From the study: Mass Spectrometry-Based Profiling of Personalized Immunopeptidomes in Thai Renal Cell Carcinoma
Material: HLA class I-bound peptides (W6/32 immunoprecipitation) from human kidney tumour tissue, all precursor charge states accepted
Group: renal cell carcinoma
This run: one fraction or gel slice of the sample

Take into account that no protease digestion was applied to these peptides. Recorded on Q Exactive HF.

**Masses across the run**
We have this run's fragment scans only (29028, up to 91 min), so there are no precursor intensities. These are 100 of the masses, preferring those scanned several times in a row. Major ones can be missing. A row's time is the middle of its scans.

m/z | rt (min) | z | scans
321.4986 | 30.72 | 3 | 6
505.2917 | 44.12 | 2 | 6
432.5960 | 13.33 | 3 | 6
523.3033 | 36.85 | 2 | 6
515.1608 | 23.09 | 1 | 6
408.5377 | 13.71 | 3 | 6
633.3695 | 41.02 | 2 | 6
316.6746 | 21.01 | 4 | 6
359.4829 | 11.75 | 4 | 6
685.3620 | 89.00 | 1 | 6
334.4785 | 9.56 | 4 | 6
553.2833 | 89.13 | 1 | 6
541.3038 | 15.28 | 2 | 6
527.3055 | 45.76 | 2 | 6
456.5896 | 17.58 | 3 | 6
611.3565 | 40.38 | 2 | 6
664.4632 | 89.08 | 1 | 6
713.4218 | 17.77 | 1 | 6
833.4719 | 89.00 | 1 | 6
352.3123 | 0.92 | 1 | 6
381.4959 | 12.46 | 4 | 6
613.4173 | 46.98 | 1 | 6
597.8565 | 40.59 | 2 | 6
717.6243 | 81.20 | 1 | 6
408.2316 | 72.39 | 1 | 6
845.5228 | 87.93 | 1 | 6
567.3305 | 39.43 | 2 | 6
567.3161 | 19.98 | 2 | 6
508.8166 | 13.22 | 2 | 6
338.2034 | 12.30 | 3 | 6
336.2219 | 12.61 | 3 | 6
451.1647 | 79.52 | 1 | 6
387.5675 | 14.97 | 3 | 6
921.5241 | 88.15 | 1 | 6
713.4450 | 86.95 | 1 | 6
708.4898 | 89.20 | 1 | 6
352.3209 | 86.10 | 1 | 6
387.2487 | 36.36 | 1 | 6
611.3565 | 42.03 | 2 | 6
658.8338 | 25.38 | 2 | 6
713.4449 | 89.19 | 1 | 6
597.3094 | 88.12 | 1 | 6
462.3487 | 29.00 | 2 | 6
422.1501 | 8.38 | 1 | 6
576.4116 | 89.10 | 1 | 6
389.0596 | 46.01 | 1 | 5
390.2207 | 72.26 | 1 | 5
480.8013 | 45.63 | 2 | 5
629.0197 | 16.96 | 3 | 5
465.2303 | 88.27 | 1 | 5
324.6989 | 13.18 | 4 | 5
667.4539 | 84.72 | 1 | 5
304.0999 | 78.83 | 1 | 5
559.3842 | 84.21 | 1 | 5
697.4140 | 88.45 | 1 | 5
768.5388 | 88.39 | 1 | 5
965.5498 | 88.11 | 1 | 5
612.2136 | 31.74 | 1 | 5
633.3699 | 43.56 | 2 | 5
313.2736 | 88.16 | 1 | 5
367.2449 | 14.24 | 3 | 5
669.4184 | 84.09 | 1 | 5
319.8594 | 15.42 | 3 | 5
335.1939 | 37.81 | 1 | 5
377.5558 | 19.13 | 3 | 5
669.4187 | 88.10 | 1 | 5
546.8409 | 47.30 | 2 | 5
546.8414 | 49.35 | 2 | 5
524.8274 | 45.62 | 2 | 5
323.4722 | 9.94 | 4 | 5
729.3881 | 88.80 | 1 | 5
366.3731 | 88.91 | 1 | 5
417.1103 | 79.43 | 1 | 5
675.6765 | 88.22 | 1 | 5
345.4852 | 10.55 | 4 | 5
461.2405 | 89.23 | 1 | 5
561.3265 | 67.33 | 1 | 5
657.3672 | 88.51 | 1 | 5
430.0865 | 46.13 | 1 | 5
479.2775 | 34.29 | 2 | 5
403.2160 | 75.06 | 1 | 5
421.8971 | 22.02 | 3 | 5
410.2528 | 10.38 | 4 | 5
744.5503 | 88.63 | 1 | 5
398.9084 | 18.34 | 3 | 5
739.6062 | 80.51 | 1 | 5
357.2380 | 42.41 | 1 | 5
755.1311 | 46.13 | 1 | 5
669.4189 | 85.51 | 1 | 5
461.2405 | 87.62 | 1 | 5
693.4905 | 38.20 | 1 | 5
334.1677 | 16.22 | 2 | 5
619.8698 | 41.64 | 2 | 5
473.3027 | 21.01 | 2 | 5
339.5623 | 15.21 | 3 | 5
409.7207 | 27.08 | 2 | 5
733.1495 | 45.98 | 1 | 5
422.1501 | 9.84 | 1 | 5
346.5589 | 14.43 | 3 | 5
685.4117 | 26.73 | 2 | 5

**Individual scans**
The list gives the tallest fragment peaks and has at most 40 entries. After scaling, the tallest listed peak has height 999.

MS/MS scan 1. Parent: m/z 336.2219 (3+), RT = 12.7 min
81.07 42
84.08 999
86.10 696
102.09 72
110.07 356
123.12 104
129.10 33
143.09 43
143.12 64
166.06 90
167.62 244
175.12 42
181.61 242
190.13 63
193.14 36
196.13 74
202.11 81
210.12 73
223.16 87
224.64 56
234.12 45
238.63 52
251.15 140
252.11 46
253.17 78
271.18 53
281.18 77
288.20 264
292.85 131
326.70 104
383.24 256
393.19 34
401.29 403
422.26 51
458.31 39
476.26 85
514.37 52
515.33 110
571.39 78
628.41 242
Rank 1: KLHGGILRI
Est. probability: 99%
Matched peaks:
| m/z | ion |
|---|---|
| 84.08 | K-NH3 immonium |
| 86.10 | L/I immonium |
| 110.07 | H immonium |
| 181.61 | b3-NH3++ |
| 190.13 | b3++ |
| 210.12 | b4-NH3++ |
| 223.16 | LH-CO internal |
| 238.63 | b5-NH3++ |
| 251.15 | LH internal |
| 252.11 | HGG internal |
| 271.18 | y2-NH3 |
| 288.20 | y2 |
| 383.24 | y7++ |
| 401.29 | y3 |
| 476.26 | b5-NH3 |
| 514.37 | y4 |
| 571.39 | y5 |
| 628.41 | y6 |

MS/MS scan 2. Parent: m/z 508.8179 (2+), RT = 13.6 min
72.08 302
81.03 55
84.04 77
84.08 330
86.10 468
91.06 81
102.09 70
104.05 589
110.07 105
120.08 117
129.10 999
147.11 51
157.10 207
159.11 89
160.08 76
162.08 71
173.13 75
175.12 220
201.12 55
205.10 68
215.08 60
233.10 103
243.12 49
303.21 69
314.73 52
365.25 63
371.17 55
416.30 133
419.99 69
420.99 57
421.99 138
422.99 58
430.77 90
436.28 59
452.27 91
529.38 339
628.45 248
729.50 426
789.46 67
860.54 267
Rank 1: GVMTVLIKR
Est. probability: 99%
Matched peaks:
| m/z | ion |
|---|---|
| 72.08 | V immonium |
| 84.08 | K-NH3 immonium |
| 86.10 | L/I immonium |
| 104.05 | M immonium |
| 129.10 | a2 |
| 157.10 | b2 |
| 173.13 | TV-CO internal |
| 175.12 | y1 |
| 201.12 | TV internal |
| 205.10 | MT-CO internal |
| 215.08 | MT-H2O internal |
| 233.10 | MT internal |
| 303.21 | y2 |
| 314.73 | y5++ |
| 365.25 | y6++ |
| 371.17 | b4-H2O |
| 416.30 | y3 |
| 430.77 | y7++ |
| 529.38 | y4 |
| 628.45 | y5 |
| 729.50 | y6 |
| 860.54 | y7 |

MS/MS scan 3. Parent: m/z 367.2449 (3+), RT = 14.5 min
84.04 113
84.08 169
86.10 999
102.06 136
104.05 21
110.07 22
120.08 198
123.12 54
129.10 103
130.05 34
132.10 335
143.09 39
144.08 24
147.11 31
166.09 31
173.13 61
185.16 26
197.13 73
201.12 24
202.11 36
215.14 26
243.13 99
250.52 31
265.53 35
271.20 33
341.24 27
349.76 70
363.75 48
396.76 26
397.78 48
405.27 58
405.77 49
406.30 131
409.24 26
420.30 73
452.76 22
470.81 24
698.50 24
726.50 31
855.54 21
Rank 1: KRLKTVLEL
Est. probability: 90%
Matched peaks:
| m/z | ion |
|---|---|
| 84.04 | E-H2O immonium |
| 84.08 | K-NH3 immonium |
| 86.10 | L/I immonium |
| 102.06 | E immonium |
| 132.10 | y1 |
| 173.13 | TV-CO internal |
| 201.12 | TV internal |
| 243.13 | y2-H2O |
| 363.75 | b6++ |
| 420.30 | b7++ |
| 698.50 | a6 |
| 726.50 | b6 |

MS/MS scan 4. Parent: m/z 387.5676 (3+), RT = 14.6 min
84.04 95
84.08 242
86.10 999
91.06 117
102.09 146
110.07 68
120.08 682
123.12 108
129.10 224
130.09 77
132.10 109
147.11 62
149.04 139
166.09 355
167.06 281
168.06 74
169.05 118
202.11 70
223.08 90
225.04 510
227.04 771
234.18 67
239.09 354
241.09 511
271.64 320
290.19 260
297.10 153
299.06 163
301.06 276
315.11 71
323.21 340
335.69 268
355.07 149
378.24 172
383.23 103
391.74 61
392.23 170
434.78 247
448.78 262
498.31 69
Rank 1: RRNDKIIVF
Est. probability: 95%
Matched peaks:
| m/z | ion |
|---|---|
| 84.08 | K-NH3 immonium |
| 86.10 | L/I immonium |
| 120.08 | F immonium |
| 166.09 | y1 |
| 271.64 | b4++ |
| 335.69 | b5++ |
| 378.24 | y3 |
| 383.23 | b6-H2O++ |
| 392.23 | b6++ |
| 448.78 | b7++ |
| 498.31 | b8++ |

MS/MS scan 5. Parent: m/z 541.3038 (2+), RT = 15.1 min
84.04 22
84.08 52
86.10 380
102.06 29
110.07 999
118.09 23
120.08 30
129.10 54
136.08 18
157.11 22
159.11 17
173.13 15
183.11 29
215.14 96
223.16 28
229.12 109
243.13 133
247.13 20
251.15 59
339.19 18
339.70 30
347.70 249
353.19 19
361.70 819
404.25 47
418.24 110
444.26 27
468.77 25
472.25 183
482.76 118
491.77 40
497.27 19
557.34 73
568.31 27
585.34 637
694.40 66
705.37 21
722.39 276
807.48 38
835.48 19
Rank 1: RVSELHLEV
Est. probability: 98%
Matched peaks:
| m/z | ion |
|---|---|
| 84.04 | E-H2O immonium |
| 86.10 | L/I immonium |
| 102.06 | E immonium |
| 110.07 | H immonium |
| 118.09 | y1 |
| 215.14 | EL-CO internal |
| 223.16 | LH-CO internal |
| 229.12 | y2-H2O |
| 243.13 | EL internal |
| 247.13 | y2 |
| 251.15 | LH internal |
| 353.19 | b6-NH3++ |
| 361.70 | b6++ |
| 418.24 | b7++ |
| 444.26 | a4 |
| 472.25 | b4 |
| 482.76 | b8++ |
| 497.27 | y4 |
| 557.34 | a5 |
| 568.31 | b5-NH3 |
| 585.34 | b5 |
| 694.40 | a6 |
| 705.37 | b6-NH3 |
| 722.39 | b6 |
| 807.48 | a7 |
| 835.48 | b7 |

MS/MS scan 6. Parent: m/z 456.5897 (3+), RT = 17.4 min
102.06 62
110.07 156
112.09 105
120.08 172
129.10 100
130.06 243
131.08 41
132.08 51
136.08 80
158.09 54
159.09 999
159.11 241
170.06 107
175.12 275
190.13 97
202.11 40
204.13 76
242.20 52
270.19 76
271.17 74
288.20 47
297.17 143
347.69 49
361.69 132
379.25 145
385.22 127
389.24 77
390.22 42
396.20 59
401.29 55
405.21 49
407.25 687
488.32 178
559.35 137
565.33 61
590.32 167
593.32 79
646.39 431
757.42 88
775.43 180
Rank 1: RIHWESASLLR
Est. probability: 99%
Matched peaks:
| m/z | ion |
|---|---|
| 102.06 | E immonium |
| 110.07 | H immonium |
| 112.09 | R-NH3 immonium |
| 158.09 | y1-NH3 |
| 159.09 | W immonium |
| 175.12 | y1 |
| 204.13 | b3++ |
| 242.20 | a2 |
| 270.19 | b2 |
| 271.17 | y2-NH3 |
| 288.20 | y2 |
| 297.17 | b4++ |
| 361.69 | b5++ |
| 379.25 | a3 |
| 389.24 | b3-H2O |
| 390.22 | b3-NH3 |
| 396.20 | b6-H2O++ |
| 401.29 | y3 |
| 405.21 | b6++ |
| 407.25 | b3 |
| 488.32 | y4 |
| 559.35 | y5 |
| 565.33 | a4 |
| 593.32 | b4 |
| 646.39 | y6 |
| 757.42 | y7-H2O |
| 775.43 | y7 |

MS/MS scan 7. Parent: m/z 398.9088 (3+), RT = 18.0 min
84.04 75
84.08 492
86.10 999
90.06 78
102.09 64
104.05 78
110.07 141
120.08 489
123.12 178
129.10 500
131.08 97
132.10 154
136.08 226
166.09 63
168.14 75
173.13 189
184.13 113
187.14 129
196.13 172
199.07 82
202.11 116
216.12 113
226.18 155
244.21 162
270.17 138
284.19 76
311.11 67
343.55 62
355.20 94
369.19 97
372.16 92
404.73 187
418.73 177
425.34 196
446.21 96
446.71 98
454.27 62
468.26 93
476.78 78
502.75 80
Rank 1: RRFNYVVKL
Est. probability: 95%
Matched peaks:
| m/z | ion |
|---|---|
| 84.08 | K-NH3 immonium |
| 86.10 | L/I immonium |
| 120.08 | F immonium |
| 132.10 | y1 |
| 136.08 | Y immonium |
| 369.19 | b5++ |
| 418.73 | b6++ |
| 468.26 | b7++ |

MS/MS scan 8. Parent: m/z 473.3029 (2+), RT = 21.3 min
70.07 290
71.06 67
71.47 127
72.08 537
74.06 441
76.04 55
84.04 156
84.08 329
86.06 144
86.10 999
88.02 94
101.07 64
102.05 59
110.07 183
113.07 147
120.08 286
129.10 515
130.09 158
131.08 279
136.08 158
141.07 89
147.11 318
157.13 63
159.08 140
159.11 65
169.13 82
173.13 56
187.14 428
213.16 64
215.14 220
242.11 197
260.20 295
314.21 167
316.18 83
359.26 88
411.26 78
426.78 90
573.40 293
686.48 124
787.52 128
Rank 1: GTTITLVLK
Est. probability: 99%
Matched peaks:
| m/z | ion |
|---|---|
| 72.08 | V immonium |
| 74.06 | T immonium |
| 84.08 | K-NH3 immonium |
| 86.10 | L/I immonium |
| 129.10 | y1-H2O |
| 130.09 | y1-NH3 |
| 131.08 | a2 |
| 141.07 | b2-H2O |
| 147.11 | y1 |
| 159.08 | b2 |
| 187.14 | TI-CO internal |
| 213.16 | LV internal |
| 215.14 | TI internal |
| 242.11 | b3-H2O |
| 260.20 | y2 |
| 314.21 | TLV internal |
| 316.18 | TTI internal |
| 359.26 | y3 |
| 573.40 | y5 |
| 686.48 | y6 |
| 787.52 | y7 |

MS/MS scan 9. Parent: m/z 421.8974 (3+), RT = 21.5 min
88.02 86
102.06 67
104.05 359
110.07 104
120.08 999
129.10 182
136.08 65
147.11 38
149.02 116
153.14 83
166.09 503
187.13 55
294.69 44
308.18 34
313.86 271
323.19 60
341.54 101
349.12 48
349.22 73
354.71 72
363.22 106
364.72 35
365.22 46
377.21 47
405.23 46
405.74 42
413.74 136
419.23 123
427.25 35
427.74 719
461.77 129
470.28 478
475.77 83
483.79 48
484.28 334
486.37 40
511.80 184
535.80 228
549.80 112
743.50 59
Rank 1: KRFRHELMF
Est. probability: 98%
Matched peaks:
| m/z | ion |
|---|---|
| 102.06 | E immonium |
| 104.05 | M immonium |
| 110.07 | H immonium |
| 120.08 | F immonium |
| 166.09 | y1 |
| 294.69 | b4++ |
| 354.71 | b5-NH3++ |
| 363.22 | b5++ |
| 419.23 | b6-NH3++ |
| 427.74 | b6++ |
| 475.77 | b7-NH3++ |
| 484.28 | b7++ |
| 549.80 | b8++ |

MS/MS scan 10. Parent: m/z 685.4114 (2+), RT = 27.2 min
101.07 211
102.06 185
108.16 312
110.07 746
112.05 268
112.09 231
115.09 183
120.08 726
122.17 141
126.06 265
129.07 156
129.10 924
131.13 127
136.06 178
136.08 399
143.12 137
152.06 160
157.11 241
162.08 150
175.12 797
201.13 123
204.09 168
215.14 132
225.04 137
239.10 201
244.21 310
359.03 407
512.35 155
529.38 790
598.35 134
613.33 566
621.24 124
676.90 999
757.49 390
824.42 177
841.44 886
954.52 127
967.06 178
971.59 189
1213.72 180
Rank 1: RLEVDIDIKIR
Est. probability: 99%
Matched peaks:
| m/z | ion |
|---|---|
| 102.06 | E immonium |
| 112.09 | R-NH3 immonium |
| 157.11 | y1-H2O |
| 175.12 | y1 |
| 512.35 | y4-NH3 |
| 529.38 | y4 |
| 598.35 | b10++ |
| 613.33 | b5 |
| 676.90 | parent-NH3++ |
| 757.49 | y6 |
| 824.42 | b7-NH3 |
| 841.44 | b7 |
| 954.52 | b8 |
| 971.59 | y8 |
| 1213.72 | y10 |

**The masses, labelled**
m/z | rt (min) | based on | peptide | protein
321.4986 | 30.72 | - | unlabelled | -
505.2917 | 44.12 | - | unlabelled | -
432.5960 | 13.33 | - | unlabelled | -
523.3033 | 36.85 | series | likely an ethoxylated polymer, one of a series with steps of C2H4O | -
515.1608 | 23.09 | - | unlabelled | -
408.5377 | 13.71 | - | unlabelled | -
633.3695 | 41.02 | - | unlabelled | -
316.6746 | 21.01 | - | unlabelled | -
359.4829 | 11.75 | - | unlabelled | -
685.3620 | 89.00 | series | likely an ethoxylated polymer, one of a series with steps of C2H4O | -
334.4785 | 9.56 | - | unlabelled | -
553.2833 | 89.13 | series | likely an ethoxylated polymer, one of a series with steps of C2H4O | -
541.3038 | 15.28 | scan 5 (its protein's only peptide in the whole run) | RVSELHLEV | PACSIN2 (rests on one peptide)
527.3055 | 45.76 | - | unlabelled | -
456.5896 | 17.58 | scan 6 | RIHWESASLLR | C3
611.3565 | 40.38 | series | likely an ethoxylated polymer, one of a series with steps of C2H4O | -
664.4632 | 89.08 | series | likely an ethoxylated polymer, one of a series with steps of C2H4O | -
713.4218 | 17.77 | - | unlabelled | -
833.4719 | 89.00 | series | likely an ethoxylated polymer, one of a series with steps of C2H4O | -
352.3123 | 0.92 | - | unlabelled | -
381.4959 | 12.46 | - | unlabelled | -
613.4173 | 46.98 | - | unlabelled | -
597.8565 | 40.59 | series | likely an ethoxylated polymer, one of a series with steps of C2H4O | -
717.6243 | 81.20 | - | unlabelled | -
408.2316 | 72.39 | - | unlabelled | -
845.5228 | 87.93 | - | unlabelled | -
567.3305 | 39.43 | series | likely an ethoxylated polymer, one of a series with steps of C2H4O | -
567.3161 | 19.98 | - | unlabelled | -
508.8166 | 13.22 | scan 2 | GVMTVLIKR | HSPA8
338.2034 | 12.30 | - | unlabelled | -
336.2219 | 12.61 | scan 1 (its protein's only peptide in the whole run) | KLHGGILRI | EGLN3 (rests on one peptide)
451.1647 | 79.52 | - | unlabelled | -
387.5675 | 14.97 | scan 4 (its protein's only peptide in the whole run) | RRNDKIIVF | ERCC3 (rests on one peptide)
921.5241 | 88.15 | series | likely an ethoxylated polymer, one of a series with steps of C2H4O | -
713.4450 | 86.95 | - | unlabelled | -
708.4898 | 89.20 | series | likely an ethoxylated polymer, one of a series with steps of C2H4O | -
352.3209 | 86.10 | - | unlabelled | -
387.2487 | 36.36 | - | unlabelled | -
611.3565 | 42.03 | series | likely an ethoxylated polymer, one of a series with steps of C2H4O | -
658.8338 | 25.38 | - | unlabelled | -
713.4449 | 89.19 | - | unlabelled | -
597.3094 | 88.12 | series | likely an ethoxylated polymer, one of a series with steps of C2H4O | -
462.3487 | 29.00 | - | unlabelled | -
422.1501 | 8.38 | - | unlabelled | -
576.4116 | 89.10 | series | likely an ethoxylated polymer, one of a series with steps of C2H4O | -
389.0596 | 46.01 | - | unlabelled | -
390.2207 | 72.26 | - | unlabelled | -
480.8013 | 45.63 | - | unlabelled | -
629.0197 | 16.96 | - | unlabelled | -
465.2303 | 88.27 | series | likely an ethoxylated polymer, one of a series with steps of C2H4O | -
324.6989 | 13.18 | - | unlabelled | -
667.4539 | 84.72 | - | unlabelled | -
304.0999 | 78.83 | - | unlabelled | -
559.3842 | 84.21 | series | likely an ethoxylated polymer, one of a series with steps of C2H4O | -
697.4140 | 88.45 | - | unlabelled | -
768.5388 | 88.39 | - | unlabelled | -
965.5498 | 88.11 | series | likely an ethoxylated polymer, one of a series with steps of C2H4O | -
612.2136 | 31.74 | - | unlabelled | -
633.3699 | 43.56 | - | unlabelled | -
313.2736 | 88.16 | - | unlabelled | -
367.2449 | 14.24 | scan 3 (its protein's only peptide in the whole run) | KRLKTVLEL | CAPRIN1 (rests on one peptide)
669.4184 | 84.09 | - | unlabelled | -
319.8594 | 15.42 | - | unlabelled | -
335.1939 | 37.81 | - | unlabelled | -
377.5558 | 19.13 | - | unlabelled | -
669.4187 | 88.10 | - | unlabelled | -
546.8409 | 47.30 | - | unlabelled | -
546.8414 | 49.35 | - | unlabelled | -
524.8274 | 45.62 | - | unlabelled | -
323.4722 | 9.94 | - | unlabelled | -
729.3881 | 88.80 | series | likely an ethoxylated polymer, one of a series with steps of C2H4O | -
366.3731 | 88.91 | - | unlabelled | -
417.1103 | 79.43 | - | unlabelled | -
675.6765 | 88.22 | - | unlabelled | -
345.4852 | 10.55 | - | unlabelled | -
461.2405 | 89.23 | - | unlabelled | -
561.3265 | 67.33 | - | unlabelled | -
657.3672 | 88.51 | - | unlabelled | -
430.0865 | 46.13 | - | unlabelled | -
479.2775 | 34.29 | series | likely an ethoxylated polymer, one of a series with steps of C2H4O | -
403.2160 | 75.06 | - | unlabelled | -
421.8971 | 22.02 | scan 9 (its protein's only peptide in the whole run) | KRFRHELMF | USP33 (rests on one peptide)
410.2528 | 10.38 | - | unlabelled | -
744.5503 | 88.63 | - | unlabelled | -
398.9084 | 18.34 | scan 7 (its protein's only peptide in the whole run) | RRFNYVVKL | FBXO25 (rests on one peptide)
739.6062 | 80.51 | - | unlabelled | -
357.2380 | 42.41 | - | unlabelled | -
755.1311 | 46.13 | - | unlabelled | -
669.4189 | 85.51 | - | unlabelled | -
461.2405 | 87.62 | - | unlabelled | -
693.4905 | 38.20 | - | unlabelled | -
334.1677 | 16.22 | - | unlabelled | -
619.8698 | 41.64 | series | likely an ethoxylated polymer, one of a series with steps of C2H4O | -
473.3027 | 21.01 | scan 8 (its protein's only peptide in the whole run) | GTTITLVLK | HSP90B1 (rests on one peptide)
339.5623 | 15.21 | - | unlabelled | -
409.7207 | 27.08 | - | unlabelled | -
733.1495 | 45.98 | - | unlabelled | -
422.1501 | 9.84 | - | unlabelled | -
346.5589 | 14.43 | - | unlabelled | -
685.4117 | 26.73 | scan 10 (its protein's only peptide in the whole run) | RLEVDIDIKIR | FGA (rests on one peptide)

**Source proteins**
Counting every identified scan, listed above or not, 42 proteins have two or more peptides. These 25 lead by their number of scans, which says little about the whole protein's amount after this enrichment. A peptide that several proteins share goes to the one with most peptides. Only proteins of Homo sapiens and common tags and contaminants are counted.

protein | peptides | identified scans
Aryl hydrocarbon receptor (AHR, P35869) | 2 | 11
Complement C3 (C3, P01024) | 2 | 10
Peptidyl-prolyl cis-trans isomerase FKBP9 (FKBP9, O95302) | 3 | 7
Heat shock cognate 71 kDa protein (HSPA8, P11142) | 2 | 6
Fibrinogen gamma chain (FGG, P02679) | 5 | 5
Neuroblast differentiation-associated protein AHNAK (AHNAK, Q09666) | 3 | 5
Serine/threonine-protein kinase Kist (UHMK1, Q8TAS1) | 3 | 5
Probable phospholipid-transporting ATPase IIA (ATP9A, O75110) (or a close relative) | 2 | 4
F-box DNA helicase 1 (FBH1, Q8NFZ0) | 2 | 4
Protein S100-A10 (S100A10, P60903) | 2 | 4
Transformation/transcription domain-associated protein (TRRAP, Q9Y4A5) | 2 | 4
Vimentin (VIM, P08670) | 2 | 4
HLA class II histocompatibility antigen, DR alpha chain (HLA-DRA, P01903) | 2 | 4
Exostosin-2 (EXT2, Q93063) | 2 | 4
PDZ domain-containing protein 11 (PDZD11, Q5EBL8) | 2 | 4
Cofilin-1 (CFL1, P23528) | 3 | 3
Histone H2A type 1-A (H2AC1, Q96QV6) (or a close relative) | 2 | 3
Amine oxidase [flavin-containing] B (MAOB, P27338) | 2 | 3
Midasin (MDN1, Q9NU22) | 2 | 3
E3 ubiquitin-protein ligase HECTD1 (HECTD1, Q9ULT8) | 2 | 3
Coatomer subunit gamma-1 (COPG1, Q9Y678) | 2 | 3
Acyl-CoA dehydrogenase family member 10 (ACAD10, Q6JQN1) | 2 | 3
Protein ELYS (AHCTF1, Q8WYP5) | 2 | 2
Histone H3.3 (H3-3A, P84243) (or a close relative) | 2 | 2
Heterogeneous nuclear ribonucleoprotein R (HNRNPR, O43390) | 2 | 2